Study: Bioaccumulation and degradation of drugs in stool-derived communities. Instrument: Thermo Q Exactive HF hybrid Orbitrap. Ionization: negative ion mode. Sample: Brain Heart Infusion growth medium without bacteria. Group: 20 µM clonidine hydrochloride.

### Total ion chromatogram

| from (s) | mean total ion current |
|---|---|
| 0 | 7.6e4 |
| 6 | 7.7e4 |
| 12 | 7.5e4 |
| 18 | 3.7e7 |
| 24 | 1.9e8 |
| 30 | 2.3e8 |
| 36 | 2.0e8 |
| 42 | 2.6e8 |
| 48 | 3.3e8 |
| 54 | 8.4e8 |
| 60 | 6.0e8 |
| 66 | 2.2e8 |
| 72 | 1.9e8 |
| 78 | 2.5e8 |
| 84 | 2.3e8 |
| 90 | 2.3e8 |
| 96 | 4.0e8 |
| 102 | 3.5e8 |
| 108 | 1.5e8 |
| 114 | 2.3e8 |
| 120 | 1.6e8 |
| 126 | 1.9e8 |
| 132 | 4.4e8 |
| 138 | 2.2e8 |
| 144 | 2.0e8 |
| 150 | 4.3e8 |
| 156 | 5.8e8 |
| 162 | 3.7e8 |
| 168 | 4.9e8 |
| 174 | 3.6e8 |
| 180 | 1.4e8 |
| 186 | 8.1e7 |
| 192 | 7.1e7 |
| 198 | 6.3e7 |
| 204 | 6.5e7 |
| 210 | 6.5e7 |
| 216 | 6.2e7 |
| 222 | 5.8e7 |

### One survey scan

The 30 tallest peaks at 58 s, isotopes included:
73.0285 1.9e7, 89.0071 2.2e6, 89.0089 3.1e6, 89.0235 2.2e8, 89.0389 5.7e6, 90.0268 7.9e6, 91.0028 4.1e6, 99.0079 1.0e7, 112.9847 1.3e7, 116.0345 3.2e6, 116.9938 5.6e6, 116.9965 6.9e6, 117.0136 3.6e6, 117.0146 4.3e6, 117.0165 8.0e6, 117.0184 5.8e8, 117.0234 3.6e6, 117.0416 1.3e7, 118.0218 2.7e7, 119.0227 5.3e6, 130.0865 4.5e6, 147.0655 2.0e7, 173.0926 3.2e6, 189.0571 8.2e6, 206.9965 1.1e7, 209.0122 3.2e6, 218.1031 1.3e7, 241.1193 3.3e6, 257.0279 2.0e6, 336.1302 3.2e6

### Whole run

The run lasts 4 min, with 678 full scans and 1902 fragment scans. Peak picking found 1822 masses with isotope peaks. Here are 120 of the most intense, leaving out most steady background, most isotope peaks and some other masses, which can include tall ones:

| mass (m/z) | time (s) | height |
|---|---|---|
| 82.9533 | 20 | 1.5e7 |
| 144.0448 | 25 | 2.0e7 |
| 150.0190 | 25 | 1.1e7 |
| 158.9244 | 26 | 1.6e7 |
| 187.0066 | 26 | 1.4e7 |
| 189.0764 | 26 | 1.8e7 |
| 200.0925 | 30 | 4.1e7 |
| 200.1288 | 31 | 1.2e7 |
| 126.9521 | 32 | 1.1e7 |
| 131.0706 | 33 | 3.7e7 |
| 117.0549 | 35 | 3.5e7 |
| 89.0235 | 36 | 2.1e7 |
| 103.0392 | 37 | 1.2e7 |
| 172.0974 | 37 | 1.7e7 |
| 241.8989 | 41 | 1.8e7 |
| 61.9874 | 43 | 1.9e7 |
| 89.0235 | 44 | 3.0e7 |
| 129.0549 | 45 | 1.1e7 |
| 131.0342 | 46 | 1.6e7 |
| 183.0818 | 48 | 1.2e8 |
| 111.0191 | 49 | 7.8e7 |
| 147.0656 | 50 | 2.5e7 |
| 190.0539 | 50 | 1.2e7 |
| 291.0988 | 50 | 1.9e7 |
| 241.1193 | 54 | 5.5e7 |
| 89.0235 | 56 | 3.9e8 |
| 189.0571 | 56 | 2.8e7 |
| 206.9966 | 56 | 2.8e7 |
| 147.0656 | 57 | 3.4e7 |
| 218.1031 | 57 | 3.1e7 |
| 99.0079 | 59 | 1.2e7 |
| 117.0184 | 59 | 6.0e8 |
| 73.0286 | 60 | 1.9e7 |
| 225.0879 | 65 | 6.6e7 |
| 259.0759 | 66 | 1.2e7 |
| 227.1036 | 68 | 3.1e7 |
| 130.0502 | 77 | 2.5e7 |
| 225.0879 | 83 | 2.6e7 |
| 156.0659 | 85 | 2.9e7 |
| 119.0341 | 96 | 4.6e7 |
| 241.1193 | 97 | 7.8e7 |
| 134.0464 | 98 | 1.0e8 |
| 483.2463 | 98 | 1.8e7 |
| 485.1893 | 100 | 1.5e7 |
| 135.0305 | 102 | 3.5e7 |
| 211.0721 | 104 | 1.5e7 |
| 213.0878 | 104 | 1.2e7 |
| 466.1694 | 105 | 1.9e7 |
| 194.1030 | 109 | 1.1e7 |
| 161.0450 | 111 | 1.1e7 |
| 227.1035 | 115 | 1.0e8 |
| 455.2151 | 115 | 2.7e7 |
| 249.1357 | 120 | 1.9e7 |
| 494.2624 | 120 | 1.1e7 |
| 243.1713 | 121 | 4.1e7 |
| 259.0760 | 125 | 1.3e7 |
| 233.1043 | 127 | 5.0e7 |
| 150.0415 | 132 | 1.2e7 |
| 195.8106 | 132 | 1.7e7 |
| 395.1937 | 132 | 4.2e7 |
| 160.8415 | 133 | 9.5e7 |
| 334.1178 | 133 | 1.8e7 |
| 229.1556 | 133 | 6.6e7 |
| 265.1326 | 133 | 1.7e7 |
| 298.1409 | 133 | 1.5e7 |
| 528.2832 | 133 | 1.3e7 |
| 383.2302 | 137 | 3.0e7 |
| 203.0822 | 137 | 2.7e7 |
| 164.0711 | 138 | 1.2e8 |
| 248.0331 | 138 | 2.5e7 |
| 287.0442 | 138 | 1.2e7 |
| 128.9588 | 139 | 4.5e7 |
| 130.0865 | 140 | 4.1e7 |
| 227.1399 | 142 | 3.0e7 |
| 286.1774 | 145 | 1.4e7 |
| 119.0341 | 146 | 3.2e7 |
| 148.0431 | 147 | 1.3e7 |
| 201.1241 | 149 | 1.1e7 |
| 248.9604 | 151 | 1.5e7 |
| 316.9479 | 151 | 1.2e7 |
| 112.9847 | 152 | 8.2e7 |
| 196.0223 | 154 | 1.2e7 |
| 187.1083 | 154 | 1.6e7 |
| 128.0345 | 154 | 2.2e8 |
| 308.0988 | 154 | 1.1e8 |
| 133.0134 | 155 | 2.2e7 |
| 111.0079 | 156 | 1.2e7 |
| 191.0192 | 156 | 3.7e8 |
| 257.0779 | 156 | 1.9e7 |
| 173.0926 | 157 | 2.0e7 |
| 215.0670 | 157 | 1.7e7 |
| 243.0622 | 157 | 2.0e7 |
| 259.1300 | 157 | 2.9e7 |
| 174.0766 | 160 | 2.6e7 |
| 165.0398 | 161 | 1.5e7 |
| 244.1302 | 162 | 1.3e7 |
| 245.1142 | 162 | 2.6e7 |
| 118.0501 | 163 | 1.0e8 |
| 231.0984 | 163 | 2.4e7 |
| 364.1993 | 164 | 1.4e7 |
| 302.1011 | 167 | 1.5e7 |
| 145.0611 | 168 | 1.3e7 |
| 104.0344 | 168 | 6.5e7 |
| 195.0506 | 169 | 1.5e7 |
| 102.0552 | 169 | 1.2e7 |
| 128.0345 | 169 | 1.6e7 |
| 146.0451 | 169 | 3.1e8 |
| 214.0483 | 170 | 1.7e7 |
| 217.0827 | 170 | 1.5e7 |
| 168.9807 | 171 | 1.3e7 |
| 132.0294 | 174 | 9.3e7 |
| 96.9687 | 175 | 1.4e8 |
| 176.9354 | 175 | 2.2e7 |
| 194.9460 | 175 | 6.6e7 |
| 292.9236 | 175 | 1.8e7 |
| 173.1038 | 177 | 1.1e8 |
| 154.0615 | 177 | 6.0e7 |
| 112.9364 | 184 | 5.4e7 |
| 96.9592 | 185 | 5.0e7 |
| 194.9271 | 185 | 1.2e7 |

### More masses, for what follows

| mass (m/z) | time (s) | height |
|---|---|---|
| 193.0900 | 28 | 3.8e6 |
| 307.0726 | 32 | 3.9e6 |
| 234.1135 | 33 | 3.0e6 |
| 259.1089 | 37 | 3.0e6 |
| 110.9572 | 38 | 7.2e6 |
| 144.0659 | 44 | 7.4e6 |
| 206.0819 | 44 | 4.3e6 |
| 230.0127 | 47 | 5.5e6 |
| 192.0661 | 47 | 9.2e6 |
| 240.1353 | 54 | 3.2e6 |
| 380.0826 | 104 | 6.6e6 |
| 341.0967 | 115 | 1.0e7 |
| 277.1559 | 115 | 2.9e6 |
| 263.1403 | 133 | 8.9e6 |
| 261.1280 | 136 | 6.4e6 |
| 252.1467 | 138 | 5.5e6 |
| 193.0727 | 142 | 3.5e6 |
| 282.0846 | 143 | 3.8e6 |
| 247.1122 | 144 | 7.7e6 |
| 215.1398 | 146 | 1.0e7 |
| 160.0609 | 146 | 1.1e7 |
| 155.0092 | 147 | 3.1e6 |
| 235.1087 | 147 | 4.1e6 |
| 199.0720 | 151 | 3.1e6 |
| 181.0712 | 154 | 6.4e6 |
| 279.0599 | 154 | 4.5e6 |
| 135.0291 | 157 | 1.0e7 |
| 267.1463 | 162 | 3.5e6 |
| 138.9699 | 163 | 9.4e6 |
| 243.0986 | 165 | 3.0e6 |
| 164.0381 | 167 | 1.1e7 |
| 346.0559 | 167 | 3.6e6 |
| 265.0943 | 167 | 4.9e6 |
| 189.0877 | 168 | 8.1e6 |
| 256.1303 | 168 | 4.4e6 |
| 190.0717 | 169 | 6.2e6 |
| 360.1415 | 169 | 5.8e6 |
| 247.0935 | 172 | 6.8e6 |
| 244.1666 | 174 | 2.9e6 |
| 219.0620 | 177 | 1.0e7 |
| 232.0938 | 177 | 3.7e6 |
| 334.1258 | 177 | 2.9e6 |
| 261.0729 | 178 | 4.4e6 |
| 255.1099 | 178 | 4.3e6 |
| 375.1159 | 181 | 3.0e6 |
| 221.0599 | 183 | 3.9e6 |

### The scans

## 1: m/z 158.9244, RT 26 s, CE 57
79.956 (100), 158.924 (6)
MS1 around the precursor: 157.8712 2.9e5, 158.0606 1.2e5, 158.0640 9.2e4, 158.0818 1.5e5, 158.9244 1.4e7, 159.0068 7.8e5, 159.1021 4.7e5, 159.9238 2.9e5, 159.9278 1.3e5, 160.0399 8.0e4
[M-H]- of CH4O3S3, probably (sulfodisulfanyl)methane, CSSS(=O)(=O)O. A better scan would help confirm this. (p = 0.74).
Candidates for CH4O3S3 [M-H]-, with the chance of each:
- (sulfodisulfanyl)methane, CSSS(=O)(=O)O 74%
- none of these 26%

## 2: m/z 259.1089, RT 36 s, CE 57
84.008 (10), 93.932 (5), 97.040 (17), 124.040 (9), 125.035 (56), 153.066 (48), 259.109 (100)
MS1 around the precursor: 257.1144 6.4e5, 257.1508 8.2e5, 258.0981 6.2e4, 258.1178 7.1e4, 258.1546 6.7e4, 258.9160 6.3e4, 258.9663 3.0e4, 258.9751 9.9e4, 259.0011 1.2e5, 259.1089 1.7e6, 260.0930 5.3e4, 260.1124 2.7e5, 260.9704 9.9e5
[M-H]- of cyclo(tyrosyl-prolyl) (C14H16N2O3); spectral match. O=C1C(Cc2ccc(O)cc2)N=C(O)C2CCCN12. Belongs to Organic acids and derivatives > Carboxylic acids and derivatives.
Peak assignments:
- 259.109 = C14H15N2O3- (precursor)
- 153.066 = C7H9N2O2- from *C1N=C(O)C2CCCN2C1=O
- 125.035 = C5H5N2O2-
- 124.040 = C6H6NO2-
- 97.040 = C4H5N2O-
- 84.008 = C3H2NO2-

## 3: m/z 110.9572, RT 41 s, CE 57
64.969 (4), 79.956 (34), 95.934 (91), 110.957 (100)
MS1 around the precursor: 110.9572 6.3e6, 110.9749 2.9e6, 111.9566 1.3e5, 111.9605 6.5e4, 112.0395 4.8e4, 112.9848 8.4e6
[M-H]- of CH4O2S2; best candidate, uncertain: (sulfanylsulfonyl)methane, CS(=O)(=O)S. (p = 0.53). Class: Sulfonyls.
Candidates for CH4O2S2 [M-H]-, with the chance of each:
- (sulfanylsulfonyl)methane, CS(=O)(=O)S 53%
- sulfinosulfanylmethane, CSS(=O)O 14%
- none of these 33%
Peak assignments:
- 110.957 = CH3O2S2- (precursor)
- 64.969 = HO2S- loss of CH2S

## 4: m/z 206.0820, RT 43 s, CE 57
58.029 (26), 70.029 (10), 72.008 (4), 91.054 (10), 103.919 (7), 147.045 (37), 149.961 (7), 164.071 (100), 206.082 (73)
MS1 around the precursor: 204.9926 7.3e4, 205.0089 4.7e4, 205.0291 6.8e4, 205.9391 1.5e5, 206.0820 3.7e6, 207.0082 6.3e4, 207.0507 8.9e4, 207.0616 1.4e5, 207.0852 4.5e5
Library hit: N-acetylphenylalanine; C11H13NO3; [M-H]-; CC(=O)NC(Cc1ccccc1)C(=O)O. Class: Organic acids and derivatives > Carboxylic acids and derivatives.
Peak assignments:
- 206.082 = C11H12NO3- (precursor)
- 164.071 = C9H10NO2- loss of C2H2O
- 147.045 = C9H7O2- from *C(Cc1ccccc1)C(=O)O
- 91.054 = C7H7- from *Cc1ccccc1
- 72.008 = C2H2NO2-
- 70.029 = C3H4NO-
- 58.029 = C2H4NO-

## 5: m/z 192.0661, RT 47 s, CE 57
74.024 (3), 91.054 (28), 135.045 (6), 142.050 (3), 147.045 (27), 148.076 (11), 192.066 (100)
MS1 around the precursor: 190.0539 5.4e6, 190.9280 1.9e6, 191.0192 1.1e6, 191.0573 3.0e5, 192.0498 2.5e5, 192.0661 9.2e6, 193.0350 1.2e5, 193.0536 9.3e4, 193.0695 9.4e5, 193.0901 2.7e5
[M-H]- of C10H11NO3, probably N-Formyl-phenylalanine, O=CNC(Cc1ccccc1)C(=O)O. (p = 0.79). Class: Carboxylic acids and derivatives.
Candidates for C10H11NO3 [M-H]-, with the chance of each:
- N-Formyl-phenylalanine, O=CNC(Cc1ccccc1)C(=O)O 79%
- none of these 21%
Peak assignments:
- 192.066 = C10H10NO3- (precursor)
- 148.076 = C9H10NO- loss of CO2
- 147.045 = C9H7O2- loss of CH3NO
- 142.050 = C6H8NO3- loss of C4H2
- 135.045 = C8H7O2- loss of C2H3NO
- 91.054 = C7H7- from *Cc1ccccc1
- 74.024 = C2H4NO2- glycinate

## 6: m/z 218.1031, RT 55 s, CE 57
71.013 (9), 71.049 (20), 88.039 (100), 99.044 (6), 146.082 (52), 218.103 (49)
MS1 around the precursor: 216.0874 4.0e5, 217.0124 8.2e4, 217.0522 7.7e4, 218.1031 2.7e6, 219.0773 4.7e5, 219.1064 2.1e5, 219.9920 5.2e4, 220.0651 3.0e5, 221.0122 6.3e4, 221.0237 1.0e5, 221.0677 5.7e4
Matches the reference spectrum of pantothenic acid. Formula C9H17NO5, ion [M-H]-, structure CC(C)(CO)C(O)C(=O)NCCC(=O)O. Regioisomers cannot be ruled out by MS2.
Peak assignments:
- 218.103 = C9H16NO5- (precursor)
- 146.082 = C6H12NO3- from *NC(=O)C(O)C(C)(C)CO
- 99.044 = C5H7O2-
- 88.039 = C3H6NO2-
- 71.049 = C4H7O- from *C(C)(C)CO
- 71.013 = C3H3O2-

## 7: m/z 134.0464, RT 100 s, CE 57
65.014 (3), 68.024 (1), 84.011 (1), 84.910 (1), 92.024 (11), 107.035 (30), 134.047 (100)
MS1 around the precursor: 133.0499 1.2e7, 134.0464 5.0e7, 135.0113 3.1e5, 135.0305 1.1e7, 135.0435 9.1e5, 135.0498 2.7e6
[M-H]- of C5H5N5; best candidate, uncertain: Adenine, Nc1nc[nH]c2ncnc1-2. A better scan would help confirm this. (p = 0.61).
Candidates for C5H5N5 [M-H]-, with the chance of each:
- Adenine, Nc1nc[nH]c2ncnc1-2 61%
- none of these 39%
Peak assignments:
- 134.047 = C5H4N5- (precursor)
- 107.035 = C4H3N4- loss of HCN
- 92.024 = C4H2N3- loss of CH2N2
- 65.014 = C3HN2- loss of C2H3N3

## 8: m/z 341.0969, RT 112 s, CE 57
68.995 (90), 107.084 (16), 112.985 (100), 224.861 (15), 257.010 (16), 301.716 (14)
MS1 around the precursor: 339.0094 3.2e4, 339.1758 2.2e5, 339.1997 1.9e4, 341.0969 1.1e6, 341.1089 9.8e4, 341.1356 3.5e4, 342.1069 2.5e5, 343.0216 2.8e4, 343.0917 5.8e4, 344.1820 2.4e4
Tentatively Pyroglutamylvaline, CC(C)C(NC(=O)C1CCC(=O)N1)C(=O)O or a related isomer (C10H16N2O4, [M+CF3COO]-). (p = 0.57). Class: Carboxylic acids and derivatives. This ion alone may not settle the call.
Peak assignments:
- 112.985 = C2F3O2-
- 68.995 = CF3-

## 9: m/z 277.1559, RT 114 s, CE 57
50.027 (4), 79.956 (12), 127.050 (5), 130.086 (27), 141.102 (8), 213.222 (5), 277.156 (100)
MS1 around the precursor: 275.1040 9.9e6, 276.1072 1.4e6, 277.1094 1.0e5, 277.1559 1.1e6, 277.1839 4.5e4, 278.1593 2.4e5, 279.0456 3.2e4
Tentatively H-Phe-Leu-OH, CC(C)CC(NC(=O)C(N)Cc1ccccc1)C(=O)O or a related isomer (C15H22N2O3, [M-H]-). (p = 0.58). Class: Carboxylic acids and derivatives.
Candidates for C15H22N2O3 [M-H]-, with the chance of each:
- H-Phe-Leu-OH, CC(C)CC(NC(=O)C(N)Cc1ccccc1)C(=O)O 15%
- Phenylalanylisoleucine, CCC(C)C(NC(=O)C(N)Cc1ccccc1)C(=O)O 13%
- none of these 72%
Peak assignments:
- 277.156 = C15H21N2O3- (precursor)
- 141.102 = C7H13N2O-
- 130.086 = C6H12NO2-
- 127.050 = C5H7N2O2-

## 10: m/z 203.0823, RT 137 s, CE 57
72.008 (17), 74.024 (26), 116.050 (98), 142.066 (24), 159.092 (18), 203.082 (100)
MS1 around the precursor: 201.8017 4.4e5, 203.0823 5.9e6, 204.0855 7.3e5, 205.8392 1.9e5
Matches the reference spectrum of Tryptophan. Formula C11H12N2O2, ion [M-H]-, structure NC(Cc1c[nH]c2ccccc12)C(=O)O.
Peak assignments:
- 203.082 = C11H11N2O2- (precursor)
- 159.092 = C10H11N2- loss of CO2
- 142.066 = C10H8N- loss of CH3NO2
- 116.050 = C8H6N- from *c1c[nH]c2ccccc12
- 74.024 = C2H4NO2- glycinate
- 72.008 = C2H2NO2-

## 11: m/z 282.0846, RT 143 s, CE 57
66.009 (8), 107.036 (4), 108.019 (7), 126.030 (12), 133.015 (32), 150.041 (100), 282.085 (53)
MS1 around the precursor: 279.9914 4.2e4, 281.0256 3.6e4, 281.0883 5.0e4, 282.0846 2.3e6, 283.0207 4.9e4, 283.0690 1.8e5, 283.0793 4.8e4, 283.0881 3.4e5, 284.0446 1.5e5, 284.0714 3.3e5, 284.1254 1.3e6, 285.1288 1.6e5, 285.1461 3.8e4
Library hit: Guanosine; C10H13N5O5; [M-H]-; O=c1nc(N)[nH]c2c1ncn2C1OC(CO)C(O)C1O.
Peak assignments:
- 282.085 = C10H12N5O5- (precursor)
- 150.041 = C5H4N5O- from *n1cnc2c(=O)nc(N)[nH]c21
- 126.030 = C4H4N3O2-
- 108.019 = C4H2N3O-

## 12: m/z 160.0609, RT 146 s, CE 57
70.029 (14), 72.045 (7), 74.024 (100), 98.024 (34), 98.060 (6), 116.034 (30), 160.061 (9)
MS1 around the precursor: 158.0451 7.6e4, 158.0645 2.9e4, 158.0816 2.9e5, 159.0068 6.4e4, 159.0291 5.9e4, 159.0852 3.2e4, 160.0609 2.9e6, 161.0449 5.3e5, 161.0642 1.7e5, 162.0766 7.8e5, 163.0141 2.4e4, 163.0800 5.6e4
Level 2: C6H11NO4 | [M-H]- | CC(=O)NC(C(=O)O)C(C)O.
Peak assignments:
- 160.061 = C6H10NO4- (precursor)
- 116.034 = C4H6NO3- loss of C2H4O
- 98.024 = C4H4NO2- loss of C2H6O2
- 74.024 = C2H4NO2- glycinate
- 72.045 = C3H6NO- loss of C3H4O3
- 70.029 = C3H4NO- loss of C3H6O3

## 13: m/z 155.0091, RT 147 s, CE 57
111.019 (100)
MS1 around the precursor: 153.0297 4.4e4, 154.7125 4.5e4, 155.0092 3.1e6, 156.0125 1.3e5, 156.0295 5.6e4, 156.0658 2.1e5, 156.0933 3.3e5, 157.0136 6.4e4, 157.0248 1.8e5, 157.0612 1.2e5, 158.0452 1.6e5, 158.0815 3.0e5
[M-H]- of C5H4N2O4; best candidate, uncertain: Orotic acid, O=C(O)c1cc(O)nc(O)n1. (p = 0.56). Class: Diazines.
Candidates for C5H4N2O4 [M-H]-, with the chance of each:
- Orotic acid, O=C(O)c1cc(O)nc(O)n1 56%
- none of these 44%
Peak assignments:
- 111.019 = C4H3N2O2- loss of CO2

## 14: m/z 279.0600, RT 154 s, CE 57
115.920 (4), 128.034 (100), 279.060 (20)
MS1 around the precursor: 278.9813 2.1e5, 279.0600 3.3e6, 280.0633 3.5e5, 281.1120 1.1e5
Tentatively PyroGlu-Glu, O=C(O)CCC(NC(=O)C1CCC(=O)N1)C(=O)O or a related isomer (C10H14N2O6, [M+Na-2H]-). (p = 0.65). Class: Carboxylic acids and derivatives. This ion alone may not settle the call.
Peak assignments:
- 279.060 = C10H12N2NaO6- (precursor)
- 128.034 = C5H6NO3-

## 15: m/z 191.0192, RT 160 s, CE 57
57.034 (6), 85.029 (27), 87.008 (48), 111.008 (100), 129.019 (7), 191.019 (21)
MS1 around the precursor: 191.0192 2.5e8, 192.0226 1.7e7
Level 2: Citric acid | C6H8O7 | [M-H]- | O=C(O)CC(O)(CC(=O)O)C(=O)O.
Peak assignments:
- 191.019 = C6H7O7- (precursor)
- 129.019 = C5H5O4- loss of CH2O3
- 111.008 = C5H3O3- loss of CH4O4
- 87.008 = C3H3O3-
- 85.029 = C4H5O2-
- 57.034 = C3H5O-

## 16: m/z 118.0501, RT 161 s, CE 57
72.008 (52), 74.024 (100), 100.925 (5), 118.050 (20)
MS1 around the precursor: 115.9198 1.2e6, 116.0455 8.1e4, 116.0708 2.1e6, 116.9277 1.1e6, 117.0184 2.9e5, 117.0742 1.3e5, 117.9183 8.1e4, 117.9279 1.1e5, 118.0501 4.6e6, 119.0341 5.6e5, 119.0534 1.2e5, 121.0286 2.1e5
C4H9NO3, seen as [M-H]-; assigned to threonine, CC(O)C(N)C(=O)O. (p = 0.93). Class: Carboxylic acids and derivatives.
Candidates for C4H9NO3 [M-H]-, with the chance of each:
- threonine, CC(O)C(N)C(=O)O 93%
- none of these 7%
Peak assignments:
- 118.050 = C4H8NO3- (precursor)
- 74.024 = C2H4NO2- glycinate
- 72.008 = C2H2NO2- loss of C2H6O

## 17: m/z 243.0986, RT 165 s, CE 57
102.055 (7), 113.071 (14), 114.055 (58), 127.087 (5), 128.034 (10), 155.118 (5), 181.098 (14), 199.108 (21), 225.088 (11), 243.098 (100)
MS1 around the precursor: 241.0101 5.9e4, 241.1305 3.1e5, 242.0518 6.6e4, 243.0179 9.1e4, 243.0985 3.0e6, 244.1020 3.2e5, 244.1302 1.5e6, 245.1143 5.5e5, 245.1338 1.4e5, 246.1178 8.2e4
Tentatively Prolylglutamic acid, O=C(O)CCC(NC(=O)C1CCCN1)C(=O)O or a related isomer (C10H16N2O5, [M-H]-). (p = 0.60). Class: Carboxylic acids and derivatives.
Peak assignments:
- 243.098 = C10H15N2O5- (precursor)
- 225.088 = C10H13N2O4- loss of H2O
- 199.108 = C9H15N2O3- loss of CO2
- 181.098 = C9H13N2O2- loss of CH2O3
- 155.118 = C8H15N2O- loss of C2O4
- 128.034 = C5H6NO3-
- 127.087 = C6H11N2O-
- 114.055 = C5H8NO2-
- 113.071 = C5H9N2O-
- 102.055 = C4H8NO2-

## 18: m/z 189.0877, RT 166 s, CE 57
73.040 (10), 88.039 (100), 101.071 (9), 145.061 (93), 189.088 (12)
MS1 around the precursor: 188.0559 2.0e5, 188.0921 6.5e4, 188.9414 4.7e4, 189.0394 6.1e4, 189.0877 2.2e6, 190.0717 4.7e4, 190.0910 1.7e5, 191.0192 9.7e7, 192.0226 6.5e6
Tentatively H-thr-ala-oh, CC(NC(=O)C(N)C(C)O)C(=O)O or a related isomer (C7H14N2O4, [M-H]-). (p = 0.57).
Peak assignments:
- 189.088 = C7H13N2O4- (precursor)
- 145.061 = C5H9N2O3- loss of C2H4O
- 101.071 = C4H9N2O- loss of C3H4O3
- 88.039 = C3H6NO2-
- 73.040 = C2H5N2O-

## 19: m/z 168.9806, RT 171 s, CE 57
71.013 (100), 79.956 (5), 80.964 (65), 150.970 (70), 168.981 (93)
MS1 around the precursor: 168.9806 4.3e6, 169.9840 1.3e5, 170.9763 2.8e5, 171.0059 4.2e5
[M-H]- of C3H6O6S, probably 3-sulfolactic acid, O=C(O)C(O)CS(=O)(=O)O. (p = 0.77).
Candidates for C3H6O6S [M-H]-, with the chance of each:
- 3-sulfolactic acid, O=C(O)C(O)CS(=O)(=O)O 77%
- none of these 23%
Peak assignments:
- 168.981 = C3H5O6S- (precursor)
- 150.970 = C3H3O5S- loss of H2O
- 80.964 = HO3S- loss of C3H4O3
- 71.013 = C3H3O2- loss of H2O4S

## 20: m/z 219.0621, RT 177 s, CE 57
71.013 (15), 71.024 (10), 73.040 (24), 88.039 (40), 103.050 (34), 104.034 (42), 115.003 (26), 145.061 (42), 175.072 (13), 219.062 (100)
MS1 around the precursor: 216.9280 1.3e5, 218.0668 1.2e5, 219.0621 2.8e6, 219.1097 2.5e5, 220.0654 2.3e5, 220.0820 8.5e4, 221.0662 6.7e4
Tentatively H-ser-asp-oh, NC(CO)C(=O)NC(CC(=O)O)C(=O)O or a related isomer (C7H12N2O6, [M-H]-). (p = 0.63). Class: Carboxylic acids and derivatives.
Peak assignments:
- 219.062 = C7H11N2O6- (precursor)
- 175.072 = C6H11N2O4- loss of CO2
- 145.061 = C5H9N2O3- loss of C2H2O3
- 115.003 = C4H3O4-
- 104.034 = C3H6NO3-
- 103.050 = C3H7N2O2-
- 88.039 = C3H6NO2-
- 73.040 = C2H5N2O-
- 71.024 = C2H3N2O-
- 71.013 = C3H3O2-

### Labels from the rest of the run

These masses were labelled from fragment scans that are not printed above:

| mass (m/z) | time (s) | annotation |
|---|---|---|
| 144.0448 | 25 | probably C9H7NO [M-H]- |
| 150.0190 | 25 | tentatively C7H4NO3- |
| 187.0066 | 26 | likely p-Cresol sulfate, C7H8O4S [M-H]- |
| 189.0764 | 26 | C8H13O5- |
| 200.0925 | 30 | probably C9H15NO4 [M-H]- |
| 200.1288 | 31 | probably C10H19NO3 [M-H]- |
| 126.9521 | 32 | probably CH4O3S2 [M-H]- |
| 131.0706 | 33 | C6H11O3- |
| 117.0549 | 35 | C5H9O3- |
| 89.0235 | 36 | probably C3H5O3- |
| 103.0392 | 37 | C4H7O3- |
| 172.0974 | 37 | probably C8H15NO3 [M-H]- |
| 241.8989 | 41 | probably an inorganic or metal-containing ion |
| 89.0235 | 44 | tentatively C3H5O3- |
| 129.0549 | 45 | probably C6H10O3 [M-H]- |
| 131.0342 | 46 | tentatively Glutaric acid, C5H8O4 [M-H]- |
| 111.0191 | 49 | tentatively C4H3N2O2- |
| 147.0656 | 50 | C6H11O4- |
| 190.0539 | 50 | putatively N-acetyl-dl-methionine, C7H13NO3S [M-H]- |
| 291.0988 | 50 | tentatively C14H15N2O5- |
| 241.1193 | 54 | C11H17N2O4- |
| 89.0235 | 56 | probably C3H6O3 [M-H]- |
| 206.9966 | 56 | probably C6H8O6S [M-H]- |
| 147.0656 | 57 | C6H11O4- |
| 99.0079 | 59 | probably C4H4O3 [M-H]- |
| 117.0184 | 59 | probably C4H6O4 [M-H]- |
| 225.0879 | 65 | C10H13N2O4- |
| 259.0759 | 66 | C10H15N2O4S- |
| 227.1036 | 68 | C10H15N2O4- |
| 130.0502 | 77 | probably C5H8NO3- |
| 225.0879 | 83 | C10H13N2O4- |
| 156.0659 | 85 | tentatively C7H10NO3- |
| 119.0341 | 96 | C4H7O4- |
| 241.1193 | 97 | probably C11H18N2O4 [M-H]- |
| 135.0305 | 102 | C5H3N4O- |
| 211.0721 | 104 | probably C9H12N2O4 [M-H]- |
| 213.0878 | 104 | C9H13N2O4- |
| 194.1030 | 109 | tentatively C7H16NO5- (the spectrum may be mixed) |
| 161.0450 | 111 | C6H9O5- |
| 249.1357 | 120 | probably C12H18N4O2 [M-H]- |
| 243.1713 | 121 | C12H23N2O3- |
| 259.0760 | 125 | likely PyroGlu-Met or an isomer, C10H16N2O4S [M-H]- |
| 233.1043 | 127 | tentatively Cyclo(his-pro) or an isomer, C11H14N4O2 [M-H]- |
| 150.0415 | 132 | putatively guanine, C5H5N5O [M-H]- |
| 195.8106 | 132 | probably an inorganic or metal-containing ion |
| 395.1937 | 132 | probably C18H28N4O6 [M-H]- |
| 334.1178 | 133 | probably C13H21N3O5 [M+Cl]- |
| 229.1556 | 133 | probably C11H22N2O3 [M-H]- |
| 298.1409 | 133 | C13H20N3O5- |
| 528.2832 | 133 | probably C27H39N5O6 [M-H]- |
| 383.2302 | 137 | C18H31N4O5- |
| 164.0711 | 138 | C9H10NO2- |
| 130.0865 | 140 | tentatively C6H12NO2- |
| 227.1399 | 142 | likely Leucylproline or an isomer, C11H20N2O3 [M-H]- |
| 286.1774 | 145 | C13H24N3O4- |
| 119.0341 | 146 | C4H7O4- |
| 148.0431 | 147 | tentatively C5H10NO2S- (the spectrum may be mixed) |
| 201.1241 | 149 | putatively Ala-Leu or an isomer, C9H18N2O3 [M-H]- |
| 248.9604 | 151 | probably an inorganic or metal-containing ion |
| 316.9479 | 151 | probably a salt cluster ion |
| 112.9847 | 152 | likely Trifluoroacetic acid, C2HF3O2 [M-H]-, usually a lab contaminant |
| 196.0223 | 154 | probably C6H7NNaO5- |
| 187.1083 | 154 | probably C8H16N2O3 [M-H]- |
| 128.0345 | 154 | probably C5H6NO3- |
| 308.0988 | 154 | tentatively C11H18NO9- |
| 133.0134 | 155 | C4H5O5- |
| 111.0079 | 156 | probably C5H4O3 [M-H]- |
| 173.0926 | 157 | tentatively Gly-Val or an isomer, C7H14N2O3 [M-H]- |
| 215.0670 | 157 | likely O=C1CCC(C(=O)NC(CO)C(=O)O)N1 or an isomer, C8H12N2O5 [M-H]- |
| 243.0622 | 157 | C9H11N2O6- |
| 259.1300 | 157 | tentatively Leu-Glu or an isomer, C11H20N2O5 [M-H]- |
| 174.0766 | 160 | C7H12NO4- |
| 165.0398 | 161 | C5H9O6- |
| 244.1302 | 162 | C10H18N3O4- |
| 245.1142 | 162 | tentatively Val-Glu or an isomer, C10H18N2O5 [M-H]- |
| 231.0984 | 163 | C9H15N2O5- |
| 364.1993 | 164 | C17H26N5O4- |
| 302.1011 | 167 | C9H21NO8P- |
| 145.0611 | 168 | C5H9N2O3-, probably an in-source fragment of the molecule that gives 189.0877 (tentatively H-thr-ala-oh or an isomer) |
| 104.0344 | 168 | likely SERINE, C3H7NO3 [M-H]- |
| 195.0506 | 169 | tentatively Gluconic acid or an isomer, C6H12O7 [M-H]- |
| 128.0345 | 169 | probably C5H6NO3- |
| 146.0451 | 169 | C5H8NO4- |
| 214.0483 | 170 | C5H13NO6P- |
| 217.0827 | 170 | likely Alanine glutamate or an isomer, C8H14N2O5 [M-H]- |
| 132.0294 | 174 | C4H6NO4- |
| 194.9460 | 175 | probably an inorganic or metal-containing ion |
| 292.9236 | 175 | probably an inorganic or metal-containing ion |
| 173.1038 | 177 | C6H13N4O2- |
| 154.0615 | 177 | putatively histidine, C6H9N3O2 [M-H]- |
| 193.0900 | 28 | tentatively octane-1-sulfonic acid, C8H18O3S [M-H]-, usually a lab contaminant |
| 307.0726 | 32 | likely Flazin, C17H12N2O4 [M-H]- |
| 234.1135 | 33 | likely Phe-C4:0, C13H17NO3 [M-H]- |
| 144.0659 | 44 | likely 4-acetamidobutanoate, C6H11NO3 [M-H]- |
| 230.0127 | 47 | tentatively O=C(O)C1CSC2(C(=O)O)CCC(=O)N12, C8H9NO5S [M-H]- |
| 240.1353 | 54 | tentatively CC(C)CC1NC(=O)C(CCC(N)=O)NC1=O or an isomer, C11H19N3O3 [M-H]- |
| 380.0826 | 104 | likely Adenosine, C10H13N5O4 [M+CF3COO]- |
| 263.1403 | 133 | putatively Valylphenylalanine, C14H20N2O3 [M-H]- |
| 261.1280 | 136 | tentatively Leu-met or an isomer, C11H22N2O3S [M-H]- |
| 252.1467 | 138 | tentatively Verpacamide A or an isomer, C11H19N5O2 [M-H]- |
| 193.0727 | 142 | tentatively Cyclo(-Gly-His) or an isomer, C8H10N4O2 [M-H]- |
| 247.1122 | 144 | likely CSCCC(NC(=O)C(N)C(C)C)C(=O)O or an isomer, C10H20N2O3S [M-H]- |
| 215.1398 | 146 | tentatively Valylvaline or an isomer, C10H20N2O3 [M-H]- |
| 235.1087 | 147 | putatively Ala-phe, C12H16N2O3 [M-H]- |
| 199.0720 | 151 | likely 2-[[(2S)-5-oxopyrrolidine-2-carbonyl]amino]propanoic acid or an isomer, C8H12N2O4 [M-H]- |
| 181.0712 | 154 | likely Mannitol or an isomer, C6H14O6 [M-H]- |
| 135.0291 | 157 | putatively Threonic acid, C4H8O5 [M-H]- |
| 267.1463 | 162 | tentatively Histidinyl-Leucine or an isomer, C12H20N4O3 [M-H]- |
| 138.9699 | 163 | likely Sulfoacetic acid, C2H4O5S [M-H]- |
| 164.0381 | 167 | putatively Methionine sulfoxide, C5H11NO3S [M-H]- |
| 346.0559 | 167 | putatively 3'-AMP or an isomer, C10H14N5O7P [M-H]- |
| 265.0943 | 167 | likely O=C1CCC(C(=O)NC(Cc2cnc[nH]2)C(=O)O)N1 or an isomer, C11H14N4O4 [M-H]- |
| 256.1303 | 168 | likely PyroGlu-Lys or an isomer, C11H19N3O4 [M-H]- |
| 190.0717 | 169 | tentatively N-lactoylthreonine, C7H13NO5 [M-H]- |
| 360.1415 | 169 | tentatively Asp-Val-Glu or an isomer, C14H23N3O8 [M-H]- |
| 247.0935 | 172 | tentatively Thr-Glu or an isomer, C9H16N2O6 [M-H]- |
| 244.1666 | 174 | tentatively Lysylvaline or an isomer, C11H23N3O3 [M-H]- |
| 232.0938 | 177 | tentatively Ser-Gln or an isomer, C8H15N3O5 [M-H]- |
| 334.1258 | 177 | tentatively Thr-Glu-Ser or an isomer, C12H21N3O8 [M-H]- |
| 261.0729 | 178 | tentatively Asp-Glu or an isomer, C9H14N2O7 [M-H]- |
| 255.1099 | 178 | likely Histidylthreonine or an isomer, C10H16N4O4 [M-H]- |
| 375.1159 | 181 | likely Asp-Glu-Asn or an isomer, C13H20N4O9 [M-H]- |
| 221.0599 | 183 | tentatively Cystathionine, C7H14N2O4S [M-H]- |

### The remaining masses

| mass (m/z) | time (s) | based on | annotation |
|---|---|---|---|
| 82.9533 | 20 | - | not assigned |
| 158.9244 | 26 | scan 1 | likely (sulfodisulfanyl)methane, CH4O3S3 [M-H]- |
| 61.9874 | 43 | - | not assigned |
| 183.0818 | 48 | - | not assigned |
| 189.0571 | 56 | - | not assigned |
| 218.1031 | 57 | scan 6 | putatively pantothenic acid, C9H17NO5 [M-H]- |
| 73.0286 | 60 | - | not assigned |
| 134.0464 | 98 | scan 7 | tentatively Adenine, C5H5N5 [M-H]- |
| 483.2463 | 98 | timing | probably [2M-H]- of the molecule that gives 241.1193 (C11H18N2O4) |
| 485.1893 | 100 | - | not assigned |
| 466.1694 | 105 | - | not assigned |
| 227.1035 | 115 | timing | probably [M-H]- of the molecule that gives 341.0967 (tentatively Pyroglutamylvaline or an isomer) |
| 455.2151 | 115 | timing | probably [2M-H]- of the molecule that gives 341.0967 (tentatively Pyroglutamylvaline or an isomer) |
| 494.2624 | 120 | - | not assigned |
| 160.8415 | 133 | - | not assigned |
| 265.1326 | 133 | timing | probably [M+Cl]- of the molecule that gives 229.1556 (C11H22N2O3) |
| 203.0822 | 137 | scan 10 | putatively Tryptophan, C11H12N2O2 [M-H]- |
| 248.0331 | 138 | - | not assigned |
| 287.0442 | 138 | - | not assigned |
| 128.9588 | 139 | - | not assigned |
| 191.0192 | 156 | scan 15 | putatively Citric acid, C6H8O7 [M-H]- |
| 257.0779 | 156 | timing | probably [M-H]- of the molecule that gives 279.0599 (tentatively PyroGlu-Glu or an isomer) |
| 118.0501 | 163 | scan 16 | threonine, C4H9NO3 [M-H]- |
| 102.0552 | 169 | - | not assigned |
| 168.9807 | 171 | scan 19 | likely 3-sulfolactic acid, C3H6O6S [M-H]- |
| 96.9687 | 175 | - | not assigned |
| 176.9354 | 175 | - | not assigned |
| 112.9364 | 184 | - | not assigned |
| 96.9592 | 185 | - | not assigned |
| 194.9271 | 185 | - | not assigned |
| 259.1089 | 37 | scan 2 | putatively cyclo(tyrosyl-prolyl), C14H16N2O3 [M-H]- |
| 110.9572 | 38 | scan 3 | tentatively (sulfanylsulfonyl)methane, CH4O2S2 [M-H]- |
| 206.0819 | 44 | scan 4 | putatively N-acetylphenylalanine, C11H13NO3 [M-H]- |
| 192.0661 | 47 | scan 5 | likely N-Formyl-phenylalanine, C10H11NO3 [M-H]- |
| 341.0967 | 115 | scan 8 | tentatively Pyroglutamylvaline or an isomer, C10H16N2O4 [M+CF3COO]- |
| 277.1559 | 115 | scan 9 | tentatively H-Phe-Leu-OH or an isomer, C15H22N2O3 [M-H]- |
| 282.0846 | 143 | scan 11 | putatively Guanosine, C10H13N5O5 [M-H]- |
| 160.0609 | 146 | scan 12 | putatively CC(=O)NC(C(=O)O)C(C)O, C6H11NO4 [M-H]- |
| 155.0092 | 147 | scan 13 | tentatively Orotic acid, C5H4N2O4 [M-H]- |
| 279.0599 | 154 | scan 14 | tentatively PyroGlu-Glu or an isomer, C10H14N2O6 [M+Na-2H]- |
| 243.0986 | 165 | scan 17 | tentatively Prolylglutamic acid or an isomer, C10H16N2O5 [M-H]- |
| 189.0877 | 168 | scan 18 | tentatively H-thr-ala-oh or an isomer, C7H14N2O4 [M-H]- |
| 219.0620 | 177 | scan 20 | tentatively H-ser-asp-oh or an isomer, C7H12N2O6 [M-H]- |

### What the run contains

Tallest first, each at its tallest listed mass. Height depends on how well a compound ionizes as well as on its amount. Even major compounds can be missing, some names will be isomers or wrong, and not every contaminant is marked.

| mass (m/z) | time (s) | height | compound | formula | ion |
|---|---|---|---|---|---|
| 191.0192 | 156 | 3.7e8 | putatively Citric acid | C6H8O7 | [M-H]- |
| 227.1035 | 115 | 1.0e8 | tentatively Pyroglutamylvaline or an isomer | C10H16N2O4 | probably [M-H]- |
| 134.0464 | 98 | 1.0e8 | tentatively Adenine | C5H5N5 | [M-H]- |
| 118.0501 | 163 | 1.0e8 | threonine | C4H9NO3 | [M-H]- |
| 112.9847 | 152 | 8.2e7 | likely Trifluoroacetic acid, usually a lab contaminant | C2HF3O2 | [M-H]- |
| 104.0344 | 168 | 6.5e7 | likely SERINE | C3H7NO3 | [M-H]- |
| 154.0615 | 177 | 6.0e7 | putatively histidine | C6H9N3O2 | [M-H]- |
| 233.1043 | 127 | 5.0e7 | tentatively Cyclo(his-pro) or an isomer | C11H14N4O2 | [M-H]- |
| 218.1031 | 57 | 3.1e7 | putatively pantothenic acid | C9H17NO5 | [M-H]- |
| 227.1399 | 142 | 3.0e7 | likely Leucylproline or an isomer | C11H20N2O3 | [M-H]- |
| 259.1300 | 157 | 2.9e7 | tentatively Leu-Glu or an isomer | C11H20N2O5 | [M-H]- |
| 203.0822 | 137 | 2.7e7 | putatively Tryptophan | C11H12N2O2 | [M-H]- |
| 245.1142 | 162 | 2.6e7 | tentatively Val-Glu or an isomer | C10H18N2O5 | [M-H]- |
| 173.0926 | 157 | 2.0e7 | tentatively Gly-Val or an isomer | C7H14N2O3 | [M-H]- |
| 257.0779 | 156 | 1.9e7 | tentatively PyroGlu-Glu or an isomer | C10H14N2O6 | probably [M-H]- |
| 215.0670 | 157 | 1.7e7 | likely O=C1CCC(C(=O)NC(CO)C(=O)O)N1 or an isomer | C8H12N2O5 | [M-H]- |
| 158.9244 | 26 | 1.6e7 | likely (sulfodisulfanyl)methane | CH4O3S3 | [M-H]- |
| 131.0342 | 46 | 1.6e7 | tentatively Glutaric acid | C5H8O4 | [M-H]- |
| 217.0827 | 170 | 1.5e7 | likely Alanine glutamate or an isomer | C8H14N2O5 | [M-H]- |
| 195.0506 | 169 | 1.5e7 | tentatively Gluconic acid or an isomer | C6H12O7 | [M-H]- |
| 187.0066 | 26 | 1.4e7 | likely p-Cresol sulfate | C7H8O4S | [M-H]- |
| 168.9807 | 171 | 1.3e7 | likely 3-sulfolactic acid | C3H6O6S | [M-H]- |
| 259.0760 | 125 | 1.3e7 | likely PyroGlu-Met or an isomer | C10H16N2O4S | [M-H]- |
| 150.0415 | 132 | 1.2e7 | putatively guanine | C5H5N5O | [M-H]- |
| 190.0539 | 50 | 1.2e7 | putatively N-acetyl-dl-methionine | C7H13NO3S | [M-H]- |
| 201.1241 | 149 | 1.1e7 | putatively Ala-Leu or an isomer | C9H18N2O3 | [M-H]- |
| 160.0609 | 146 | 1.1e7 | putatively CC(=O)NC(C(=O)O)C(C)O | C6H11NO4 | [M-H]- |
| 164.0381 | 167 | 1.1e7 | putatively Methionine sulfoxide | C5H11NO3S | [M-H]- |
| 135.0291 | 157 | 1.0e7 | putatively Threonic acid | C4H8O5 | [M-H]- |
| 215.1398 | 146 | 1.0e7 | tentatively Valylvaline or an isomer | C10H20N2O3 | [M-H]- |
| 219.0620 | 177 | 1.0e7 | tentatively H-ser-asp-oh or an isomer | C7H12N2O6 | [M-H]- |
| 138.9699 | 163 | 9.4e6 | likely Sulfoacetic acid | C2H4O5S | [M-H]- |
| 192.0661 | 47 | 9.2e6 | likely N-Formyl-phenylalanine | C10H11NO3 | [M-H]- |
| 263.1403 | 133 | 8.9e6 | putatively Valylphenylalanine | C14H20N2O3 | [M-H]- |
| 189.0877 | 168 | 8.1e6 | tentatively H-thr-ala-oh or an isomer | C7H14N2O4 | [M-H]- |
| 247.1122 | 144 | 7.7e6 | likely CSCCC(NC(=O)C(N)C(C)C)C(=O)O or an isomer | C10H20N2O3S | [M-H]- |
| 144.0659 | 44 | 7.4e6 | likely 4-acetamidobutanoate | C6H11NO3 | [M-H]- |
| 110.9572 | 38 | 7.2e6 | tentatively (sulfanylsulfonyl)methane | CH4O2S2 | [M-H]- |
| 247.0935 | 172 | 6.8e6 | tentatively Thr-Glu or an isomer | C9H16N2O6 | [M-H]- |
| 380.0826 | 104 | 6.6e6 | likely Adenosine | C10H13N5O4 | [M+CF3COO]- |
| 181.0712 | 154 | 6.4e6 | likely Mannitol or an isomer | C6H14O6 | [M-H]- |
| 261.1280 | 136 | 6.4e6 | tentatively Leu-met or an isomer | C11H22N2O3S | [M-H]- |
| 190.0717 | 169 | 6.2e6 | tentatively N-lactoylthreonine | C7H13NO5 | [M-H]- |
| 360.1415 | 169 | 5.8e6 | tentatively Asp-Val-Glu or an isomer | C14H23N3O8 | [M-H]- |
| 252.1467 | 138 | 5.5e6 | tentatively Verpacamide A or an isomer | C11H19N5O2 | [M-H]- |
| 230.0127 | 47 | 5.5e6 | tentatively O=C(O)C1CSC2(C(=O)O)CCC(=O)N12 | C8H9NO5S | [M-H]- |
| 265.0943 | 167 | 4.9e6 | likely O=C1CCC(C(=O)NC(Cc2cnc[nH]2)C(=O)O)N1 or an isomer | C11H14N4O4 | [M-H]- |
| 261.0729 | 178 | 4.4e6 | tentatively Asp-Glu or an isomer | C9H14N2O7 | [M-H]- |
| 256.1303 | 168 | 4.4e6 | likely PyroGlu-Lys or an isomer | C11H19N3O4 | [M-H]- |
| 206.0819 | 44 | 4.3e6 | putatively N-acetylphenylalanine | C11H13NO3 | [M-H]- |
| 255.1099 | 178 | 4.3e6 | likely Histidylthreonine or an isomer | C10H16N4O4 | [M-H]- |
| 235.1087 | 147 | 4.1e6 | putatively Ala-phe | C12H16N2O3 | [M-H]- |
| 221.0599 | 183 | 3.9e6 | tentatively Cystathionine | C7H14N2O4S | [M-H]- |
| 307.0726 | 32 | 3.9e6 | likely Flazin | C17H12N2O4 | [M-H]- |
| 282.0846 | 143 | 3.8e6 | putatively Guanosine | C10H13N5O5 | [M-H]- |
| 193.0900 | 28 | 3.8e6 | tentatively octane-1-sulfonic acid, usually a lab contaminant | C8H18O3S | [M-H]- |
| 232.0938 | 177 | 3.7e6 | tentatively Ser-Gln or an isomer | C8H15N3O5 | [M-H]- |
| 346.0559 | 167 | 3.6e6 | putatively 3'-AMP or an isomer | C10H14N5O7P | [M-H]- |
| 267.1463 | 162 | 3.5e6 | tentatively Histidinyl-Leucine or an isomer | C12H20N4O3 | [M-H]- |
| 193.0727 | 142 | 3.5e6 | tentatively Cyclo(-Gly-His) or an isomer | C8H10N4O2 | [M-H]- |
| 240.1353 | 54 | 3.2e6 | tentatively CC(C)CC1NC(=O)C(CCC(N)=O)NC1=O or an isomer | C11H19N3O3 | [M-H]- |
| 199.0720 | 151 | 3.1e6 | likely 2-[[(2S)-5-oxopyrrolidine-2-carbonyl]amino]propanoic acid or an isomer | C8H12N2O4 | [M-H]- |
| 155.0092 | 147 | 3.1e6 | tentatively Orotic acid | C5H4N2O4 | [M-H]- |
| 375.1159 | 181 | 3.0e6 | likely Asp-Glu-Asn or an isomer | C13H20N4O9 | [M-H]- |
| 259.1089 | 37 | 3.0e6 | putatively cyclo(tyrosyl-prolyl) | C14H16N2O3 | [M-H]- |
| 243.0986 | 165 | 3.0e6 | tentatively Prolylglutamic acid or an isomer | C10H16N2O5 | [M-H]- |
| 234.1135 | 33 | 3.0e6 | likely Phe-C4:0 | C13H17NO3 | [M-H]- |
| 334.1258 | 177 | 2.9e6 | tentatively Thr-Glu-Ser or an isomer | C12H21N3O8 | [M-H]- |
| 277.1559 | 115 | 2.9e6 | tentatively H-Phe-Leu-OH or an isomer | C15H22N2O3 | [M-H]- |
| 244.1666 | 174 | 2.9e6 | tentatively Lysylvaline or an isomer | C11H23N3O3 | [M-H]- |